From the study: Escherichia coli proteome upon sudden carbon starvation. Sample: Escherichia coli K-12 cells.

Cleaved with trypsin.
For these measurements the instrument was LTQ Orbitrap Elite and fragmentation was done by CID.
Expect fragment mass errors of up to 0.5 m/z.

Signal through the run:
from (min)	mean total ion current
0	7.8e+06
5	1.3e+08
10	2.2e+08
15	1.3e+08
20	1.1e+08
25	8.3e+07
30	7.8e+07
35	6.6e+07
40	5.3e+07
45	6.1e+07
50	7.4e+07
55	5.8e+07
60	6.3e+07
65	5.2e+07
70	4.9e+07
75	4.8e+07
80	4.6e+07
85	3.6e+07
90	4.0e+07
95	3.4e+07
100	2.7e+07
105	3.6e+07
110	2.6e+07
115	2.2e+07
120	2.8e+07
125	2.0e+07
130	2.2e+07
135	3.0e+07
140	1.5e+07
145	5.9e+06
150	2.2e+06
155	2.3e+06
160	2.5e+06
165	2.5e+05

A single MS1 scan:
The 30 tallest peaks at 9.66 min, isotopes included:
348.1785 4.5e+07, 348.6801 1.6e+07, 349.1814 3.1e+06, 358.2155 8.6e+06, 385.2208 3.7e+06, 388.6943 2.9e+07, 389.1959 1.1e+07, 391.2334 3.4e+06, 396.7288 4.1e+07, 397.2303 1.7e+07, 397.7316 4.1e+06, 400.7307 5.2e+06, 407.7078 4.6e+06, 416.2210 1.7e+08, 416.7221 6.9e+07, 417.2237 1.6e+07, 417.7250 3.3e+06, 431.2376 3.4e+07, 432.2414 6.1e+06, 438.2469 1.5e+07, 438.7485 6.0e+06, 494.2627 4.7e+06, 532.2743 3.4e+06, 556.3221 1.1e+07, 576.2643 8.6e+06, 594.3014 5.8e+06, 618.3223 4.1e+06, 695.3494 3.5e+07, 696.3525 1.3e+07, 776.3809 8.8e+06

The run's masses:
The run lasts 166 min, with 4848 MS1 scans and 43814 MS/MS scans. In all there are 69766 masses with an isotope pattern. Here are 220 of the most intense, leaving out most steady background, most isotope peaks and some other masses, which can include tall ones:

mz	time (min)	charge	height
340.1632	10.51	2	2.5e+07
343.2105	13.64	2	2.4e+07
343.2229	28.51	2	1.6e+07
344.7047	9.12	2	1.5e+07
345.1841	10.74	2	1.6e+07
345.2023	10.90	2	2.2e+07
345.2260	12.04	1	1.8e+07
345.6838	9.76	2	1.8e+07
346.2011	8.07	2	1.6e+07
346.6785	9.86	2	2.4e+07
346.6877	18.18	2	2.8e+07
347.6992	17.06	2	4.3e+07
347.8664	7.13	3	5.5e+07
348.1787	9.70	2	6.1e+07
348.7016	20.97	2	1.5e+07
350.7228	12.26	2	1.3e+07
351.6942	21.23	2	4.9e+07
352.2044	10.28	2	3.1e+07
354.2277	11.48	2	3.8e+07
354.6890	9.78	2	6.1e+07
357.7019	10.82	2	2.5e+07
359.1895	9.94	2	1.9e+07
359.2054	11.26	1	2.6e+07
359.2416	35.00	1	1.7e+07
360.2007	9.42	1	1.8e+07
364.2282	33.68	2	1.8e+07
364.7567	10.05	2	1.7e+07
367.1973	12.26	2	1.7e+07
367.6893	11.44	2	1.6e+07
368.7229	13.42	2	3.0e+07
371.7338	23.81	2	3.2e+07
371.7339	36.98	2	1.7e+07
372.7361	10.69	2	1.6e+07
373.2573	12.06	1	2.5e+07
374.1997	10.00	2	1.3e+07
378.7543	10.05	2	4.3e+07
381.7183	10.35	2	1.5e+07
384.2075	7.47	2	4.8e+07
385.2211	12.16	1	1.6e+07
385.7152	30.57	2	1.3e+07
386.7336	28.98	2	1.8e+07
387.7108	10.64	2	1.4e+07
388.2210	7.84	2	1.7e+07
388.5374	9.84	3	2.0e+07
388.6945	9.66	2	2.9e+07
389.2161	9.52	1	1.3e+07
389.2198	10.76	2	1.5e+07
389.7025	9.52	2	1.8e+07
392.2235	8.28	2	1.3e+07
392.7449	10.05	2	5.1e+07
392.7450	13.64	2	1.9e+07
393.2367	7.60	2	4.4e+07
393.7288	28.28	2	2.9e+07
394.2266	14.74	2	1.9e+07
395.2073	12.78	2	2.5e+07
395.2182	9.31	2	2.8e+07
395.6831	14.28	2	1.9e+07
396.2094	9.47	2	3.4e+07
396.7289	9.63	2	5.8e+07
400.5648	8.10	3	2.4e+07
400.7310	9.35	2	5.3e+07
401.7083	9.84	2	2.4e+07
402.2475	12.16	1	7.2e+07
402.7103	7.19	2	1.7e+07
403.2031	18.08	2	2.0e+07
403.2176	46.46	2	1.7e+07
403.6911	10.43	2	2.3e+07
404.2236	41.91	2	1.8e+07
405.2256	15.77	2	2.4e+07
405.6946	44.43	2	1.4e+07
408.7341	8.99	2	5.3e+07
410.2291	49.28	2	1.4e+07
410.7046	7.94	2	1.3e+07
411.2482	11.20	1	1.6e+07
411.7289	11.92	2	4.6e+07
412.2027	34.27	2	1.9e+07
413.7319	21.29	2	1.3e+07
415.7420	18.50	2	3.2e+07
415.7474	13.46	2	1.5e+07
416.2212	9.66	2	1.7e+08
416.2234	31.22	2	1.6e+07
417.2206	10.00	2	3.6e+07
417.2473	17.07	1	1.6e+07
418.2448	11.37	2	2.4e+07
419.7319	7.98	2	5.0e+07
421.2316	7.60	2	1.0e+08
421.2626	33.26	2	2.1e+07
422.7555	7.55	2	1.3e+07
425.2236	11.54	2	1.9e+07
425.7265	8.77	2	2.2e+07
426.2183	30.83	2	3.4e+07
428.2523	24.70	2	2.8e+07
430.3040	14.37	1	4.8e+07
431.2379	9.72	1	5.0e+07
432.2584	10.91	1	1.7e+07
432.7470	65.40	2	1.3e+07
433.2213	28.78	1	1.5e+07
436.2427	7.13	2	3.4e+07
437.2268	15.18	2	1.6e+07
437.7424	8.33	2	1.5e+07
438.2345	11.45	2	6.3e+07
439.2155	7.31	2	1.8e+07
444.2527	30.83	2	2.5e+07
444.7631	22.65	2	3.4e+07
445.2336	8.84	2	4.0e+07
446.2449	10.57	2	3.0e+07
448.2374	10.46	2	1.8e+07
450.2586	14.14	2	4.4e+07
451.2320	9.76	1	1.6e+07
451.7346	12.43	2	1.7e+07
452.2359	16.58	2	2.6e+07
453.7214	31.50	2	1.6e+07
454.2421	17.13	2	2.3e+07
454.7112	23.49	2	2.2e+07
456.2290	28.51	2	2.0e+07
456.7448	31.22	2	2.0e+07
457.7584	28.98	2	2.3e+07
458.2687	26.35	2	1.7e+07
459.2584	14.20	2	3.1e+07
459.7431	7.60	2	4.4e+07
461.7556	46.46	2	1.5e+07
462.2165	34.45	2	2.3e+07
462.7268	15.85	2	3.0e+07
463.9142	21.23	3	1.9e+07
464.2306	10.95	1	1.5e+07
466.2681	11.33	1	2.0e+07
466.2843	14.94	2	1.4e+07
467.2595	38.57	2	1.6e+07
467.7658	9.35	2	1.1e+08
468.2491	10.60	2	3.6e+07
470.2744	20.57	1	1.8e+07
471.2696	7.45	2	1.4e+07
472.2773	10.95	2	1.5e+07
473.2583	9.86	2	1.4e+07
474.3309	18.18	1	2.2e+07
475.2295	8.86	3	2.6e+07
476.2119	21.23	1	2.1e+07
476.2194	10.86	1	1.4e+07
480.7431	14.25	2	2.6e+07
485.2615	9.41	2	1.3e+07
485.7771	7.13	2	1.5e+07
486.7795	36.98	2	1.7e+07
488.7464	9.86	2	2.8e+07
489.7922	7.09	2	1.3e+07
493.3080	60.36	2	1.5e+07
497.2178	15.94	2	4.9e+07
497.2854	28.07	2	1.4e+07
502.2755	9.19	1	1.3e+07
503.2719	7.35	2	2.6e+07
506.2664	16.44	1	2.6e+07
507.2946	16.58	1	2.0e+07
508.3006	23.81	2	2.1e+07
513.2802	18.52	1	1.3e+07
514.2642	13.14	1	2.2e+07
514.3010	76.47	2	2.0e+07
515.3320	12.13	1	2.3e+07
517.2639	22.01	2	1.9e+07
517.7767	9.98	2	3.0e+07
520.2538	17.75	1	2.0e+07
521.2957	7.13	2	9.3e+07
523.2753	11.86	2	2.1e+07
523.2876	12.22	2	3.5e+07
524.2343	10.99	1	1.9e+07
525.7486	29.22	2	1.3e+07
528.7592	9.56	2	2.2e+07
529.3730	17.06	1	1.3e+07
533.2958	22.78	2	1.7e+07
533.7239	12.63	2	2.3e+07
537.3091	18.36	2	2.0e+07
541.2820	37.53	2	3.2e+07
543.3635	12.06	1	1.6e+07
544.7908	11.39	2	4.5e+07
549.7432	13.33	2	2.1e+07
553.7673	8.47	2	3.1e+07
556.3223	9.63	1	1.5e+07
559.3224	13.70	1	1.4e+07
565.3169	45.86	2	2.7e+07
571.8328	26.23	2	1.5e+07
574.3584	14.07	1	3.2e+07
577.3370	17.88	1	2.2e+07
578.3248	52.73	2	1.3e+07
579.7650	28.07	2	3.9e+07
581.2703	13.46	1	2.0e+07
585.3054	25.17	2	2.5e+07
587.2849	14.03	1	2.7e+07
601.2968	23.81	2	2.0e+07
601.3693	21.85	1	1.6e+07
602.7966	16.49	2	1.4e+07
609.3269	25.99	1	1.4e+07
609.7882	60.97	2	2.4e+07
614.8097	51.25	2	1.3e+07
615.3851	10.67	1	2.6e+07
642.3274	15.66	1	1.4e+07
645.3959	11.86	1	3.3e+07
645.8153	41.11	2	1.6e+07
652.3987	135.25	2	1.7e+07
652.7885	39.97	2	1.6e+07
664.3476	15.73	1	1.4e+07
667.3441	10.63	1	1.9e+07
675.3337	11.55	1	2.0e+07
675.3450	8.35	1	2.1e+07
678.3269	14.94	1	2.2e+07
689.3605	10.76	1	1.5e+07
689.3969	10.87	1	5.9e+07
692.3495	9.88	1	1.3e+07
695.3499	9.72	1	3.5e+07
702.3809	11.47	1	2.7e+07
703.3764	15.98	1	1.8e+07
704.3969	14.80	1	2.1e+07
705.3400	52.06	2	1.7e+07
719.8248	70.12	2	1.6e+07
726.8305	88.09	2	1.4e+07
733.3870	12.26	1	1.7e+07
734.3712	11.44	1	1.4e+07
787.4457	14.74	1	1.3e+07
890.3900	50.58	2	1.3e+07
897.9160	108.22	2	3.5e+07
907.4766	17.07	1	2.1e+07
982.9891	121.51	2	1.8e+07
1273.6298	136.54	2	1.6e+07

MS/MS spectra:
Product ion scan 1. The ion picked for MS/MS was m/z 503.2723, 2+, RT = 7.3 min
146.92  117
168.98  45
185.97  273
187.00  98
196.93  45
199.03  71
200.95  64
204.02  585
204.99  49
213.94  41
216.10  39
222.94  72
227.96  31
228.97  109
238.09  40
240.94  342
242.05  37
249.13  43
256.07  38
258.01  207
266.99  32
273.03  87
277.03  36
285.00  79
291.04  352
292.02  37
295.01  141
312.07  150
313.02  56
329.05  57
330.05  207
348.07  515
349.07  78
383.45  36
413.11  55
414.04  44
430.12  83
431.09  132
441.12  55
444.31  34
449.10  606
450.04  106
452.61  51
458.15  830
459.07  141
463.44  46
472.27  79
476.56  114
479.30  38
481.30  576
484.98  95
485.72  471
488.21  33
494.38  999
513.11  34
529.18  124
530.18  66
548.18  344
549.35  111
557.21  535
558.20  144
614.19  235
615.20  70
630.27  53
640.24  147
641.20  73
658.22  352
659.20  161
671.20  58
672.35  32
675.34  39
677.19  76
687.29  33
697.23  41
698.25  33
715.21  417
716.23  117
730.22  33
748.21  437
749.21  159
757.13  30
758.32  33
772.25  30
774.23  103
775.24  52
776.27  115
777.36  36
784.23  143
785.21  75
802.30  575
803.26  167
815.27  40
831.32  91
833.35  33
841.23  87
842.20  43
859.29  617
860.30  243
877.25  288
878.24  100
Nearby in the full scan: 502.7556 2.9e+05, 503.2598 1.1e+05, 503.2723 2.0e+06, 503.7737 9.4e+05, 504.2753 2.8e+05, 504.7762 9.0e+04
Identified fragments:
146.92  y1
185.97  y2-H2O
204.02  y2
240.94  b2-NH3
258.01  b2
273.03  y3-H2O
291.04  y3
312.07  b3-NH3
329.05  b3
348.07  y4
430.12  a4
431.09  y5-H2O
441.12  b4-NH3
449.10  y5
450.04  y5 iso1
458.15  b4
459.07  b4 iso1
494.38  precursor-H2O^2
529.18  a5
548.18  y6
549.35  y6 iso1
557.21  b5
558.20  b5 iso1
630.27  a6
640.24  b6-H2O
658.22  b6
677.19  y7
687.29  a7
697.23  b7-H2O
715.21  b7
716.23  b7 iso1
730.22  y8-H2O
748.21  y8
749.21  y8 iso1
784.23  b8-H2O
802.30  b8
803.26  b8 iso1
831.32  a9
841.23  b9-H2O
859.29  b9
860.30  b9 iso1
Putative IDs:
1. TRAEVTGSGK	very strong

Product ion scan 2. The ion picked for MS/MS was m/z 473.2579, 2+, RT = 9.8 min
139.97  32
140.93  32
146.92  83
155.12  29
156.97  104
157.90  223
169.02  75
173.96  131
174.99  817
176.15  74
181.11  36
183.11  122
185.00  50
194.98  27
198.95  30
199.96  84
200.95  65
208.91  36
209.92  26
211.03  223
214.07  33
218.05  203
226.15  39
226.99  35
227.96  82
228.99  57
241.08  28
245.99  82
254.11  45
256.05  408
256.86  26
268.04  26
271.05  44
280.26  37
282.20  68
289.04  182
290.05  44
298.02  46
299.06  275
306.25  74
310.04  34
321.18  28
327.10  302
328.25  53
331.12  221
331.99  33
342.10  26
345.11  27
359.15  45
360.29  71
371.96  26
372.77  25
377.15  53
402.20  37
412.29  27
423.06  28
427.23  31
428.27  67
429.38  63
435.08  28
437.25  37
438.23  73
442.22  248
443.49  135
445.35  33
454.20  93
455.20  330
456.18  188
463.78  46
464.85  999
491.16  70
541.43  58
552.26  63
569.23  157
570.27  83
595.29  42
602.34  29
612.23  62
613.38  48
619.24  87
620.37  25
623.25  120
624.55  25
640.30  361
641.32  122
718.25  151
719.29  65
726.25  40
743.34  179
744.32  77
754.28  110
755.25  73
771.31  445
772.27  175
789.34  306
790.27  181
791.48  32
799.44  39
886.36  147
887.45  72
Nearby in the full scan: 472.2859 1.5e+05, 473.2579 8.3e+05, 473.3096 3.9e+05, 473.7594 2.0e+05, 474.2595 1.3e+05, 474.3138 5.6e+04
Identified fragments:
156.97  y1-H2O
174.99  y1
199.96  a2
211.03  b2-NH3
245.99  y4^2
289.04  y2-NH3
299.06  a3
327.10  b3
359.15  y3-H2O
377.15  y3
437.25  b4-H2O
438.23  b4-NH3
455.20  b4
491.16  y4
552.26  b5-NH3
569.23  b5
619.24  y5
620.37  y5 iso1
623.25  b6-NH3
640.30  b6
641.32  b6 iso1
718.25  y6
719.29  y6 iso1
743.34  a7
754.28  b7-NH3
771.31  b7
789.34  y7
790.27  y7 iso1
Putative IDs:
1. RAVQNAMR	very strong

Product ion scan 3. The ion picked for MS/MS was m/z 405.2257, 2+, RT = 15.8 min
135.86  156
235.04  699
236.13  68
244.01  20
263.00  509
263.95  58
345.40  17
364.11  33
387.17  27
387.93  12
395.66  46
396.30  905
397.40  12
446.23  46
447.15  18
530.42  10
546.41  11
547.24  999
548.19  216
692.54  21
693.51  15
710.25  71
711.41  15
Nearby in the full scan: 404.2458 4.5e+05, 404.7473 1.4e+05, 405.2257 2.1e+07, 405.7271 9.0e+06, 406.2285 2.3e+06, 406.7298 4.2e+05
Identified fragments:
135.86  imm(Y)
235.04  a2
244.01  y2
263.00  b2
364.11  b3
396.30  precursor-H2O^2
446.23  y4
547.24  y5
710.25  y6
711.41  y6 iso1
Putative IDs:
1. VYTTTPK	very strong

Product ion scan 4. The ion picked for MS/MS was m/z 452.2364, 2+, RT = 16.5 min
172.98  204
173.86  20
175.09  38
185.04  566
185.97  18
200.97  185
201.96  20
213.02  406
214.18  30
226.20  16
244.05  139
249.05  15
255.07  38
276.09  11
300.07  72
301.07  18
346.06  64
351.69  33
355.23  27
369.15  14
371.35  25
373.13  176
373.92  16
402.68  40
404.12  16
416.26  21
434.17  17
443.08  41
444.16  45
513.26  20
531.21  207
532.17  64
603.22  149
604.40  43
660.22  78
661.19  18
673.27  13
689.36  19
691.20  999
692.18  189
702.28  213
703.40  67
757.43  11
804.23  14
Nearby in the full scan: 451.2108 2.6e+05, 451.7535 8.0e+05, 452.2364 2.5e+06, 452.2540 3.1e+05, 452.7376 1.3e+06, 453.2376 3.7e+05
Identified fragments:
185.04  a2
213.02  b2
244.05  y2
346.06  y6^2
373.13  b3 or y3
402.68  y7^2
444.16  y4
531.21  y5 or b5
660.22  b6
661.19  b6 iso1
691.20  y6
692.18  y6 iso1
Putative IDs:
1. VIC[Carbamidomethyl]SAEPK	very strong

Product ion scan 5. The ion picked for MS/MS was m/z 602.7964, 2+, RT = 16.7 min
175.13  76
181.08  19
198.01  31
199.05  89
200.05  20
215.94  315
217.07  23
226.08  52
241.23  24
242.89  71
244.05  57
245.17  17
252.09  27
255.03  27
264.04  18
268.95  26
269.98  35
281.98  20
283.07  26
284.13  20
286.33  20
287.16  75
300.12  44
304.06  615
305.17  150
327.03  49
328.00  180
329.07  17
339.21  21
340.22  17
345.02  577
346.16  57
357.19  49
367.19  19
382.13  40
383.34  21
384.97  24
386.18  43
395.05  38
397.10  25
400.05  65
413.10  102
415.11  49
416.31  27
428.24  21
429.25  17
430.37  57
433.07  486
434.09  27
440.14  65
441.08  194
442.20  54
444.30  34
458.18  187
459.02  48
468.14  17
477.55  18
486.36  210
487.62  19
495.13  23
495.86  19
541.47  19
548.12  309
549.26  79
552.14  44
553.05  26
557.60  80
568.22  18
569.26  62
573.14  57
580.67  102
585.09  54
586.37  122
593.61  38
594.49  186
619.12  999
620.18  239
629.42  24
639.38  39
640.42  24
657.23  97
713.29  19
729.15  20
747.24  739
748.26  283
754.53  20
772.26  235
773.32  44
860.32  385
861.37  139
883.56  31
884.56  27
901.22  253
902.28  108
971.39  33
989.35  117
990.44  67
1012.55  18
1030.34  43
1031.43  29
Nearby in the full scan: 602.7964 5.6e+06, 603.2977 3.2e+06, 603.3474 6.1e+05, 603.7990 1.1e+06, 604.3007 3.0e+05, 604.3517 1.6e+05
Identified fragments:
175.13  y1
198.01  b2-H2O
199.05  b2-NH3
215.94  b2
304.06  y2
327.03  b3-H2O
328.00  b3-NH3
345.02  b3
415.11  y3-H2O
433.07  y3
434.09  y3 iso1
440.14  b4-H2O
441.08  b4-NH3
442.20  b4-NH3 iso1
458.18  b4
459.02  b4 iso1
486.36  y8-H2O^2
495.13  y8^2
548.12  y4
549.26  y4 iso1
568.22  b5-H2O
569.26  b5-NH3
594.49  precursor-NH3^2
619.12  y5
620.18  y5 iso1
657.23  b6
747.24  y6
748.26  y6 iso1
772.26  b7
773.32  b7 iso1
860.32  y7
861.37  y7 iso1
901.22  b8
902.28  b8 iso1
971.39  y8-H2O
989.35  y8
990.44  y8 iso1
1030.34  b9
1031.43  b9 iso1
Putative IDs:
1. TNELKADEER	very strong

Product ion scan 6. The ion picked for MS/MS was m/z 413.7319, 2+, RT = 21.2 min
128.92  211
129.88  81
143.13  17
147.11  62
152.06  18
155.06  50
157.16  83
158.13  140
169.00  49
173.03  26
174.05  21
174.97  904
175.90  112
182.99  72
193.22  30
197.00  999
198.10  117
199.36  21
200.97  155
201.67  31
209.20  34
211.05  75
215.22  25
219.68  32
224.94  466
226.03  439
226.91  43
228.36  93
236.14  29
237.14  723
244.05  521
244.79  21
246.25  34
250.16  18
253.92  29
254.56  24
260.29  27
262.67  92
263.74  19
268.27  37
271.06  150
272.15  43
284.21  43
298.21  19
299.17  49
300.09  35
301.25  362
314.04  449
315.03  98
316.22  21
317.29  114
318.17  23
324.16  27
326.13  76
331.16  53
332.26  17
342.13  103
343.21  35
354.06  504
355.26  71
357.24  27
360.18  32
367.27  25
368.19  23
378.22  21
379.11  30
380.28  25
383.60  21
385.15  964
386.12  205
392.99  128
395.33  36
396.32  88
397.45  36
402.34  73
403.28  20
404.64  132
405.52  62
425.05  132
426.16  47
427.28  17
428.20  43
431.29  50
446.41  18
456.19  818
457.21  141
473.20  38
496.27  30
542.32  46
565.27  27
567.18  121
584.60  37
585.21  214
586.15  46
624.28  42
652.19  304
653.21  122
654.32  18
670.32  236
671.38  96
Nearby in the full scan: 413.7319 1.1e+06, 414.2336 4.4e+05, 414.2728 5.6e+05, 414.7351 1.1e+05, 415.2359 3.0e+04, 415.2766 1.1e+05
Identified fragments:
174.97  y1
197.00  a2
224.94  b2
237.14  y4^2
326.13  a3
331.16  y2
354.06  b3
355.26  b3 iso1
385.15  y3-NH3
386.12  y3-NH3 iso1
404.64  precursor-H2O^2
425.05  b4
426.16  b4 iso1
473.20  y4
585.21  y5-NH3
586.15  y5-NH3 iso1
652.19  b6
653.21  b6 iso1
Putative IDs:
1. [Gln->pyro-Glu]-QIEAARR	strong

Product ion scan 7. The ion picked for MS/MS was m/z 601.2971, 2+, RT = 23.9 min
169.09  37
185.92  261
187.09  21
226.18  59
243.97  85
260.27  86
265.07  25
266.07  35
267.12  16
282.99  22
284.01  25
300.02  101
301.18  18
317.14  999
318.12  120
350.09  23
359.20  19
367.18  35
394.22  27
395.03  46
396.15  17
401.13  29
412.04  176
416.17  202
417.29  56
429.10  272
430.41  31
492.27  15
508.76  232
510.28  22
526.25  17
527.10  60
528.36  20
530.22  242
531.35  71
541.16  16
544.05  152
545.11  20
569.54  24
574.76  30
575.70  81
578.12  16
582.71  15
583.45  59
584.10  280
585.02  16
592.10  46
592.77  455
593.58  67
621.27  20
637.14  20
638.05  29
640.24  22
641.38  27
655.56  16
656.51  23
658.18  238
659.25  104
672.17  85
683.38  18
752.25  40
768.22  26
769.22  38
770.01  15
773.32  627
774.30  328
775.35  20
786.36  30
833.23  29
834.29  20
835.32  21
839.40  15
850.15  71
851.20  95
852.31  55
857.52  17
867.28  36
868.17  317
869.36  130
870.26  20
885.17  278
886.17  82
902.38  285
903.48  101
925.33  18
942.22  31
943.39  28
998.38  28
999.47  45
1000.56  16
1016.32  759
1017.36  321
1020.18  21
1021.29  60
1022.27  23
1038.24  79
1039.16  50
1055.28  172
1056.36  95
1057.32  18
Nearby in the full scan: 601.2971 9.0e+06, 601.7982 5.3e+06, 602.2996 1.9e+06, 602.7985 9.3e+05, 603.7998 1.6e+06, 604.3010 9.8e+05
Identified fragments:
169.09  b2-NH3
185.92  b2
260.27  y2
282.99  b3-NH3
300.02  b3
317.14  y3
401.13  a4
412.04  b4-NH3
416.17  y4
417.29  y4 iso1
429.10  b4
508.76  y9^2
527.10  b5-NH3
530.22  y5
531.35  y5 iso1
544.05  b5
545.11  b5 iso1
640.24  y6-H2O
658.18  y6
659.25  y6 iso1
672.17  b6
768.22  b7-H2O
769.22  b7-NH3
773.32  y7
774.30  y7 iso1
867.28  b8-H2O
885.17  b8
886.17  b8 iso1
902.38  y8
903.48  y8 iso1
942.22  b9
998.38  y9-H2O
1016.32  y9
1017.36  y9 iso1
1055.28  b10
1056.36  b10 iso1
Putative IDs:
1. GQNEDQNVGIK	very strong

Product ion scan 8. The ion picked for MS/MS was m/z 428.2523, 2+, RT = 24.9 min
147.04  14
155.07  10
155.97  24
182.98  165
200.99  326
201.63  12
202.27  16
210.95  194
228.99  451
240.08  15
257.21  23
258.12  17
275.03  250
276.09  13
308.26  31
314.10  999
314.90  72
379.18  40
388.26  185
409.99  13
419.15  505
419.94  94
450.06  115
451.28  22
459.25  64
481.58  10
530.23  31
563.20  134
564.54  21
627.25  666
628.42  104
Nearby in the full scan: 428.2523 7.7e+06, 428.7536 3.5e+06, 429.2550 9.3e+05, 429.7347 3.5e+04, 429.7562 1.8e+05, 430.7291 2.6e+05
Identified fragments:
147.04  y1
200.99  a2
210.95  b2-H2O
228.99  b2
275.03  y2
314.10  y6^2
379.18  b4-H2O
388.26  y3
419.15  precursor-H2O^2
450.06  b5-H2O
459.25  y4
530.23  y5
563.20  b6-H2O
627.25  y6
628.42  y6 iso1
Putative IDs:
1. EVPAAIQK	very strong

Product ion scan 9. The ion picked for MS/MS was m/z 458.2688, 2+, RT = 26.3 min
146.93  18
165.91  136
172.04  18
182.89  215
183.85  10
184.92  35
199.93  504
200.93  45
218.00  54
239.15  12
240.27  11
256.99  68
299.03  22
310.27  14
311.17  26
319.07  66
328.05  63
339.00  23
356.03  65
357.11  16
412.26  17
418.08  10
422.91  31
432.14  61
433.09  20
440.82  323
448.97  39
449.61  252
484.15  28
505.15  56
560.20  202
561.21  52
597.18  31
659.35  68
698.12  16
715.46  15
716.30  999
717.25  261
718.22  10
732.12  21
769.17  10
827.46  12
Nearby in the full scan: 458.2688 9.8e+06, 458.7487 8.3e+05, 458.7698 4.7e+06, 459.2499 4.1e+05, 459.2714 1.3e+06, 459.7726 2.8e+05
Identified fragments:
182.89  b2-NH3
199.93  b2
218.00  y2
256.99  b3
319.07  y3
328.05  a4
339.00  b4-NH3
356.03  b4
357.11  b4 iso1
432.14  y4
433.09  y4 iso1
484.15  b5
560.20  y5
561.21  y5 iso1
597.18  b6
659.35  y6
716.30  y7
717.25  y7 iso1
Putative IDs:
1. AQGVQLTAK	very strong

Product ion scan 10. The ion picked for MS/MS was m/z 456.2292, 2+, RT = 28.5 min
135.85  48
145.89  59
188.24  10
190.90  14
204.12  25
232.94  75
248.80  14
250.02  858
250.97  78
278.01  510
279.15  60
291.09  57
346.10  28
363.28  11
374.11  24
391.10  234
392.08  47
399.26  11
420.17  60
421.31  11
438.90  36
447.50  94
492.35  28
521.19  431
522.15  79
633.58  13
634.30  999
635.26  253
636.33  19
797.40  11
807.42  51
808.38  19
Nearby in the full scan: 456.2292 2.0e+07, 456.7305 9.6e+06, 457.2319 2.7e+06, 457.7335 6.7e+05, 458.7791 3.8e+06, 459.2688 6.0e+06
Identified fragments:
204.12  y2
250.02  a2
278.01  b2
291.09  y3
374.11  b3-NH3
391.10  b3
392.08  b3 iso1
420.17  y4
421.31  y4 iso1
447.50  precursor-H2O^2
492.35  b4
521.19  y5
522.15  y5 iso1
634.30  y6
635.26  y6 iso1
Putative IDs:
1. NYITESGK	very strong

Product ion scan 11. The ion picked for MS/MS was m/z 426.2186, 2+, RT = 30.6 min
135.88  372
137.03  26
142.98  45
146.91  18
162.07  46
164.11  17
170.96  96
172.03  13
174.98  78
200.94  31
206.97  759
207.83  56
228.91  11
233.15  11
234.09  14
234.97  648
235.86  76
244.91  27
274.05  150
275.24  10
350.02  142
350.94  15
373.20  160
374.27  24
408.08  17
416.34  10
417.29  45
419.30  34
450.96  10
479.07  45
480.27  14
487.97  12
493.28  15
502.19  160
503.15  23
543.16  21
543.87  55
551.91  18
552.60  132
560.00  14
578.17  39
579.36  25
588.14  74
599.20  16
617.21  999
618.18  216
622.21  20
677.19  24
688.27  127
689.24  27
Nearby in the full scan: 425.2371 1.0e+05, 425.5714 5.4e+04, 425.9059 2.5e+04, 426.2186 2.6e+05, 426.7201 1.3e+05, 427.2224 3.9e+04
Identified fragments:
174.98  y1
206.97  a2
234.97  b2
274.05  y2
350.02  b3
350.94  b3 iso1
373.20  y3
374.27  y3 iso1
417.29  precursor-H2O^2
479.07  b4
480.27  b4 iso1
502.19  y4
503.15  y4 iso1
578.17  b5
617.21  y5
618.18  y5 iso1
677.19  b6
688.27  y6
689.24  y6 iso1
Putative IDs:
1. YADEVVR	very strong

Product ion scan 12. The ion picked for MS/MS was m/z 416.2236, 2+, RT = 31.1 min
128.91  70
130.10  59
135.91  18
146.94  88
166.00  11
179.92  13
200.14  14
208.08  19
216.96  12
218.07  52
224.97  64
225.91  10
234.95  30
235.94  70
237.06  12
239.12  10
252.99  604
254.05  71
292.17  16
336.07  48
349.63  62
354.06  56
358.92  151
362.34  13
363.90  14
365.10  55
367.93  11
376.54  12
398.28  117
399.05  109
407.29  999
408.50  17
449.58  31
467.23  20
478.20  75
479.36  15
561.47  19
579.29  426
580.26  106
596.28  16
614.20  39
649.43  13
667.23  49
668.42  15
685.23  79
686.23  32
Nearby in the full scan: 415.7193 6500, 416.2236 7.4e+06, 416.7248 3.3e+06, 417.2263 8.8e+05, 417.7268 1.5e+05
Identified fragments:
146.94  y1
218.07  y2
224.97  a2
234.95  b2-H2O
235.94  b2-NH3
252.99  b2
336.07  b3-H2O
349.63  y6-H2O^2
354.06  b3
358.92  y6^2
365.10  y3
407.29  precursor-H2O^2
467.23  b4
478.20  y4
479.36  y4 iso1
579.29  y5
580.26  y5 iso1
614.20  b5
667.23  b6-H2O
668.42  b6-H2O iso1
685.23  b6
686.23  b6 iso1
Putative IDs:
1. DHTLFAK	very strong

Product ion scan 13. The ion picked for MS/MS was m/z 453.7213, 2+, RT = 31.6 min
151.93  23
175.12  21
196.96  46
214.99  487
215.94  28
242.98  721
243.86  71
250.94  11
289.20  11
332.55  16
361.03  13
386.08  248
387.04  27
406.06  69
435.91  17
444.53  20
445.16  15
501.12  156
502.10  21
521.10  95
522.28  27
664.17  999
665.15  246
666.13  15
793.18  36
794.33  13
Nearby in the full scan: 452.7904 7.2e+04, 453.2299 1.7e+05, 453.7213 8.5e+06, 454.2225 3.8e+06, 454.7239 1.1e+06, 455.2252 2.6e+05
Identified fragments:
175.12  y1
214.99  a2
242.98  b2
386.08  y3
387.04  y3 iso1
406.06  b3
501.12  y4
502.10  y4 iso1
521.10  b4
522.28  b4 iso1
664.17  y5
665.15  y5 iso1
793.18  y6
794.33  y6 iso1
Putative IDs:
1. LEYDPNR	very strong

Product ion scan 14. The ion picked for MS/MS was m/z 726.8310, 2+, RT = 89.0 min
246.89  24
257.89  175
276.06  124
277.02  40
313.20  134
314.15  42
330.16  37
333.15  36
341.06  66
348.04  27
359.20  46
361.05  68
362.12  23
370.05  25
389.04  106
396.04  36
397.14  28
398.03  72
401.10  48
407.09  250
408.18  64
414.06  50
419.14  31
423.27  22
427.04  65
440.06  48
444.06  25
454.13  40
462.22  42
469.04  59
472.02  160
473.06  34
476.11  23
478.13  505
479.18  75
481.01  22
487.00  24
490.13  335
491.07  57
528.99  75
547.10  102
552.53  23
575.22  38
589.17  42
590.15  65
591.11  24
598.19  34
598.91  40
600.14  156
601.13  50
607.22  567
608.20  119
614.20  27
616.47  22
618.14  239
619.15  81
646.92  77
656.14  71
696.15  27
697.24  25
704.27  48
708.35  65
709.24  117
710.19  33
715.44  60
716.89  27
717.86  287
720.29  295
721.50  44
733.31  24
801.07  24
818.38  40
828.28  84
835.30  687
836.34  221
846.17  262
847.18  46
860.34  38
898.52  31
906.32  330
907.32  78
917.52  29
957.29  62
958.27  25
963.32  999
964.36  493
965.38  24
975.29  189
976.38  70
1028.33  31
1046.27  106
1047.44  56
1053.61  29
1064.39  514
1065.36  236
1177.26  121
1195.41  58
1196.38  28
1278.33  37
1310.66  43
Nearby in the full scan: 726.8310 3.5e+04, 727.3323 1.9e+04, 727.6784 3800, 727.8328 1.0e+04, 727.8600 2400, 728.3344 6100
Identified fragments:
257.89  b3
276.06  y2
361.05  a4
389.04  b4
407.09  y3
408.18  y3 iso1
472.02  b5-H2O
473.06  b5-H2O iso1
478.13  y4
479.18  y4 iso1
490.13  b5
491.07  b5 iso1
547.10  b6
600.14  b7-H2O
601.13  b7-H2O iso1
607.22  y5
608.20  y5 iso1
618.14  b7
619.15  b7 iso1
717.86  precursor-H2O^2
720.29  y6
733.31  b8
828.28  b9-H2O
835.30  y7
836.34  y7 iso1
846.17  b9
847.18  b9 iso1
906.32  y8
907.32  y8 iso1
957.29  b10-H2O
958.27  b10-H2O iso1
963.32  y9
964.36  y9 iso1
975.29  b10
976.38  b10 iso1
1028.33  b11-H2O
1046.27  b11
1064.39  y10
1065.36  y10 iso1
1177.26  b12
1195.41  y11
1196.38  y11 iso1
1278.33  b13
Putative IDs:
1. AADMTGADIEAMTR	very strong

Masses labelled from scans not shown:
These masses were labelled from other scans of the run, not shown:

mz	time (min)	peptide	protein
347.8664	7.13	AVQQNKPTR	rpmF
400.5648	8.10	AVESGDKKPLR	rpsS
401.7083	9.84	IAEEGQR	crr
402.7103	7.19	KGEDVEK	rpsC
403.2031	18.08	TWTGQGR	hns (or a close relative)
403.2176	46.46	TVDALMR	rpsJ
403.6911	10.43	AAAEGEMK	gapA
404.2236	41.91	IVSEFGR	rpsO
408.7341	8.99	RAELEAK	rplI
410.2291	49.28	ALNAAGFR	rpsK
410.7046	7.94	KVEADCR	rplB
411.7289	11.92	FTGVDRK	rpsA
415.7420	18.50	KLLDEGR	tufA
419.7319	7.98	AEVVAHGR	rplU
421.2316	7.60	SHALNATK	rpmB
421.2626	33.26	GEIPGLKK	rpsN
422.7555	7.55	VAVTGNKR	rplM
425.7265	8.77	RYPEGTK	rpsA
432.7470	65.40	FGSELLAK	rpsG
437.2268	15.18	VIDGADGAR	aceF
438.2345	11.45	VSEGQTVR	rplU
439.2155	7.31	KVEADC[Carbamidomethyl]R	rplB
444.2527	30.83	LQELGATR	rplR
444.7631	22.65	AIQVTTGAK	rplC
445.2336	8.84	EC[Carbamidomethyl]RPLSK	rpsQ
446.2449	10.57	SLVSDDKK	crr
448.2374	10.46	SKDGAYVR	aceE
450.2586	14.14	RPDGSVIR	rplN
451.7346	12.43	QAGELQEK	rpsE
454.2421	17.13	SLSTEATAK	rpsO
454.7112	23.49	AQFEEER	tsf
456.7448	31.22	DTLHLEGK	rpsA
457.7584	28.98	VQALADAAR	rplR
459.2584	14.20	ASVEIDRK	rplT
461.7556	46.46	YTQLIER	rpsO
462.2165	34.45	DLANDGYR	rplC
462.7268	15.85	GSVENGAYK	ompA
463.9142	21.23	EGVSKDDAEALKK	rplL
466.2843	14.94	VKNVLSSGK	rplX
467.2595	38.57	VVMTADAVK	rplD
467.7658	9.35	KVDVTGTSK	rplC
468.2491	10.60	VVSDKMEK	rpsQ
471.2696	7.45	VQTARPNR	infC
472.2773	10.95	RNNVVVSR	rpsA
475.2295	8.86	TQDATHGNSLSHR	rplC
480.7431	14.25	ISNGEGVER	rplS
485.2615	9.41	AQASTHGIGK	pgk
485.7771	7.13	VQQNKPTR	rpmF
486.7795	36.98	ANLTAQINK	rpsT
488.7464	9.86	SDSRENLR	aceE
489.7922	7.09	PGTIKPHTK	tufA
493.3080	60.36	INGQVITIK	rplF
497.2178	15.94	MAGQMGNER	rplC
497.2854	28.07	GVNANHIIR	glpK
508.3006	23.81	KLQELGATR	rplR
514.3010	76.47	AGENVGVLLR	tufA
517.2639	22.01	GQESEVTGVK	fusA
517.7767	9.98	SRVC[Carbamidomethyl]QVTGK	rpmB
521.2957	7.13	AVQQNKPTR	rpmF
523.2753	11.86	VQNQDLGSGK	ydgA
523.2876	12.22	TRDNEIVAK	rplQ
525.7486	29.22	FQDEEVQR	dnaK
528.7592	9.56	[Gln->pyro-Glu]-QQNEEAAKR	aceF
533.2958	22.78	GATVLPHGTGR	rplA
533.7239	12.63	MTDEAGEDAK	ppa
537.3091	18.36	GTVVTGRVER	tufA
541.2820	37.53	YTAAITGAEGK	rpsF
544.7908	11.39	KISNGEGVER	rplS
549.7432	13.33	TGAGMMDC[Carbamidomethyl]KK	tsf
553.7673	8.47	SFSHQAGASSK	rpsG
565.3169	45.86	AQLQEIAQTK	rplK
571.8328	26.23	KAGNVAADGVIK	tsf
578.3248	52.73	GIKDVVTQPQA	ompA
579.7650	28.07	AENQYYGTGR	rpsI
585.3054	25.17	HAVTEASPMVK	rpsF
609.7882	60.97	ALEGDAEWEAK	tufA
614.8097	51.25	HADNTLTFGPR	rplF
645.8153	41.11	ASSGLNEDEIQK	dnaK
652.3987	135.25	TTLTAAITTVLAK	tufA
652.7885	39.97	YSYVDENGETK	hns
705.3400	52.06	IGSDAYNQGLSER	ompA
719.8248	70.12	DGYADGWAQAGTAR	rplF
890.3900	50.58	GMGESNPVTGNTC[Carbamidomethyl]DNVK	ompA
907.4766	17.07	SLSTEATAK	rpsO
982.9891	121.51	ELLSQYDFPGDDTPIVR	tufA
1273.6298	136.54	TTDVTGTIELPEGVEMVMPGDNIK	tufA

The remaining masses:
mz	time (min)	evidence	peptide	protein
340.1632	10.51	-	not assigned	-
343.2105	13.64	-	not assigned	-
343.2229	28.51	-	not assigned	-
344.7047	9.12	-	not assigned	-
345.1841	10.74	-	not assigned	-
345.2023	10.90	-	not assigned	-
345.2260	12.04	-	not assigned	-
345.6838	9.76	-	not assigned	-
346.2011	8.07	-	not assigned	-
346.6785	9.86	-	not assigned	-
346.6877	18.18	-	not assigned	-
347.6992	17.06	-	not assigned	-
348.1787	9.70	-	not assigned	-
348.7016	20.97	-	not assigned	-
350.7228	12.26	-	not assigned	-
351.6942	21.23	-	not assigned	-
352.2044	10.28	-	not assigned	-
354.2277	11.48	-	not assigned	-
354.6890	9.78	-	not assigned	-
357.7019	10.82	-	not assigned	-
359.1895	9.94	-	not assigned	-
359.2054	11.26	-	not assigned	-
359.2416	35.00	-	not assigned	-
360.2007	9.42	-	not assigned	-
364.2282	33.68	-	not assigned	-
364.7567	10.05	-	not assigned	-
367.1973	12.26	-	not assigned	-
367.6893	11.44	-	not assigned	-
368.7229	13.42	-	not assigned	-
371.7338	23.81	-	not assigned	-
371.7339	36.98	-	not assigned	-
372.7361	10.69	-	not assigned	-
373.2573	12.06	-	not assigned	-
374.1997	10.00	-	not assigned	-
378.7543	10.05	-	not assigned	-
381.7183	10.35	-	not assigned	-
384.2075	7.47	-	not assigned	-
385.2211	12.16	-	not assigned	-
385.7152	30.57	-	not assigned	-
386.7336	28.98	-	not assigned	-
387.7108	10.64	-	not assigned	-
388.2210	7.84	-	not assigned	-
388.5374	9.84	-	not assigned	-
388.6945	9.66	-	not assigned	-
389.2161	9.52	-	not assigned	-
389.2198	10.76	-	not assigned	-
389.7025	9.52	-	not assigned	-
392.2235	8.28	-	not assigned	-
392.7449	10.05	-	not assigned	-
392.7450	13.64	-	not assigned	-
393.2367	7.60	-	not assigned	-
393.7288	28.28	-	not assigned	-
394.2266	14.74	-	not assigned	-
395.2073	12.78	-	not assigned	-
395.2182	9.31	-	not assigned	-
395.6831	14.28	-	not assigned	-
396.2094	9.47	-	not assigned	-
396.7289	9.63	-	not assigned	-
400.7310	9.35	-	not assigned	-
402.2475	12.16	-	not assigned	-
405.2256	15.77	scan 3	VYTTTPK	rpsL
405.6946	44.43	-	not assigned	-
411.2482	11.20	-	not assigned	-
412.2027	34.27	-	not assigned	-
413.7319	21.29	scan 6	[Gln->pyro-Glu]-QIEAARR	rplP
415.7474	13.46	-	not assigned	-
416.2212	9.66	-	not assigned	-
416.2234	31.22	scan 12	DHTLFAK	rpmA
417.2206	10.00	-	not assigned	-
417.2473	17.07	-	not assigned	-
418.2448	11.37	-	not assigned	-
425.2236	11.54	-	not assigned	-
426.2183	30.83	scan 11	YADEVVR	rplF
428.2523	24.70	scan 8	EVPAAIQK	rpsE
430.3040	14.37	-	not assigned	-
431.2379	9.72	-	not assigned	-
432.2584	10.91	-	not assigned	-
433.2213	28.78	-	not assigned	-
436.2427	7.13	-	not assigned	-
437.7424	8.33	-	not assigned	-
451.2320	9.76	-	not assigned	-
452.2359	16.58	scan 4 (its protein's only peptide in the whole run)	VIC[Carbamidomethyl]SAEPK	rpmJ (rests on one peptide)
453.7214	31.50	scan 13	LEYDPNR	rplB
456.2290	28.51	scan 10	NYITESGK	rpsR
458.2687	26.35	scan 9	AQGVQLTAK	ompA
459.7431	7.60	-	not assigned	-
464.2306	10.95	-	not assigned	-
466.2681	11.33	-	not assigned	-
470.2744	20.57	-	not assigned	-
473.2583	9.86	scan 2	RAVQNAMR	rpsC
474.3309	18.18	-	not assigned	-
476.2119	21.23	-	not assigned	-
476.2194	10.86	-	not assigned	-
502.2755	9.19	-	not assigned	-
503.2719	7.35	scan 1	TRAEVTGSGK	rplD
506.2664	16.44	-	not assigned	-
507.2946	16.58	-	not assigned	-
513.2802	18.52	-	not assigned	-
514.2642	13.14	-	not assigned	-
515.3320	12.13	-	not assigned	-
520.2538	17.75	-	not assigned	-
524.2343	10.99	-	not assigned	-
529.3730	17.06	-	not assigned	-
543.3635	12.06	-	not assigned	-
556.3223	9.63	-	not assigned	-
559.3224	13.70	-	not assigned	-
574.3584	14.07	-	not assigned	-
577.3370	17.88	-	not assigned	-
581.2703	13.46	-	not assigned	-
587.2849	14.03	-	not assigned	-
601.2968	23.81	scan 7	GQNEDQNVGIK	groEL
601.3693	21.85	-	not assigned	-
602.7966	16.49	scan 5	TNELKADEER	tig
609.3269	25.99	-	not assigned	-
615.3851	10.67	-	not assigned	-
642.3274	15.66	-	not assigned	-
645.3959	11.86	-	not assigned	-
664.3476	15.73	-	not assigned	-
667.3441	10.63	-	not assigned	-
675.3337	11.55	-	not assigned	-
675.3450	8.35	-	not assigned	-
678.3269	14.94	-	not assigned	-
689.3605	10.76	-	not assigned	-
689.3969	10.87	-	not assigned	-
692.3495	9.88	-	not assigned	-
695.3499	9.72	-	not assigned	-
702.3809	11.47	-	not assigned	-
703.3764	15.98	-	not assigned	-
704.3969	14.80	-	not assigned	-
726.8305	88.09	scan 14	AADMTGADIEAMTR	rplK
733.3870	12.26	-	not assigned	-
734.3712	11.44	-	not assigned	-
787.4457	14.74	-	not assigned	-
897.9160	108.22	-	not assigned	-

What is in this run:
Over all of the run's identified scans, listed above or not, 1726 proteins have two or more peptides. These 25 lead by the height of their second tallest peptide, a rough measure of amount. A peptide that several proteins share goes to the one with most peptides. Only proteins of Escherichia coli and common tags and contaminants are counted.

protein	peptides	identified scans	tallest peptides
Large ribosomal subunit protein bL21 (rplU, P0AG49)	10	35	6.3e+07 5.0e+07 7.3e+06
Large ribosomal subunit protein uL3 (rplC, P60440)	22	65	1.1e+08 4.9e+07 3.4e+07
Small ribosomal subunit protein uS9 (rpsI, P0A7X5)	14	38	3.9e+07 3.7e+07 9.9e+06
Small ribosomal subunit protein uS17 (rpsQ, P0AG65)	5	10	4.0e+07 3.6e+07 5.4e+06
Elongation factor Tu (tufA, P0A6N3)	45	332	4.8e+07 3.4e+07 3.2e+07
Large ribosomal subunit protein bL28 (rpmB, P0A7M4)	8	14	1.0e+08 3.0e+07 6.8e+06
Large ribosomal subunit protein bL19 (rplS, P0A7K8)	12	47	4.5e+07 2.6e+07 1.1e+07
Small ribosomal subunit protein bS6 (rpsF, P02358)	22	91	3.2e+07 2.5e+07 9.5e+06
PTS system glucose-specific EIIA component (crr, P69783)	13	28	3.0e+07 2.4e+07 4.6e+06
Large ribosomal subunit protein uL18 (rplR, P0C020)	13	33	2.5e+07 2.3e+07 2.1e+07
Small ribosomal subunit protein bS1 (rpsA, P0AG69)	54	214	4.6e+07 2.2e+07 2.0e+07
Elongation factor Ts (tsf, P0A6P3)	30	120	2.2e+07 2.1e+07 1.5e+07
Pyruvate dehydrogenase E1 component (aceE, P0AFG9)	79	242	2.8e+07 1.8e+07 1.1e+07
Dihydrolipoyllysine-residue acetyltransferase component of pyruvate dehydrogenase complex (aceF, P06959)	53	165	2.2e+07 1.8e+07 1.6e+07
Large ribosomal subunit protein uL2 (rplB, P60424)	28	93	3.2e+07 1.8e+07 1.6e+07
Trypsin (P00761, Sus scrofa), a common contaminant	11	63	2.3e+07 1.8e+07 6.3e+06
Small ribosomal subunit protein uS15 (rpsO, P0ADZ4)	4	12	2.3e+07 1.8e+07 1.5e+07
Outer membrane protein A (ompA, P0A911)	32	130	3.0e+07 1.7e+07 1.7e+07
Small ribosomal subunit protein uS5 (rpsE, P0A7W3)	19	97	2.8e+07 1.7e+07 1.2e+07
Large ribosomal subunit protein uL6 (rplF, P0AG57)	19	77	3.4e+07 1.6e+07 1.5e+07
DNA-binding protein H-NS (hns, P0ACG0)	15	52	2.0e+07 1.6e+07 1.0e+07
Large ribosomal subunit protein uL4 (rplD, P60725)	15	46	2.6e+07 1.6e+07 1.0e+07
Large ribosomal subunit protein bL32 (rpmF, P0A7N5)	4	17	9.3e+07 1.5e+07 2.4e+06
Small ribosomal subunit protein uS3 (rpsC, P0A7V5)	29	102	1.7e+07 1.4e+07 9.6e+06
Large ribosomal subunit protein uL11 (rplK, P0A7J9)	11	57	2.7e+07 1.4e+07 9.3e+06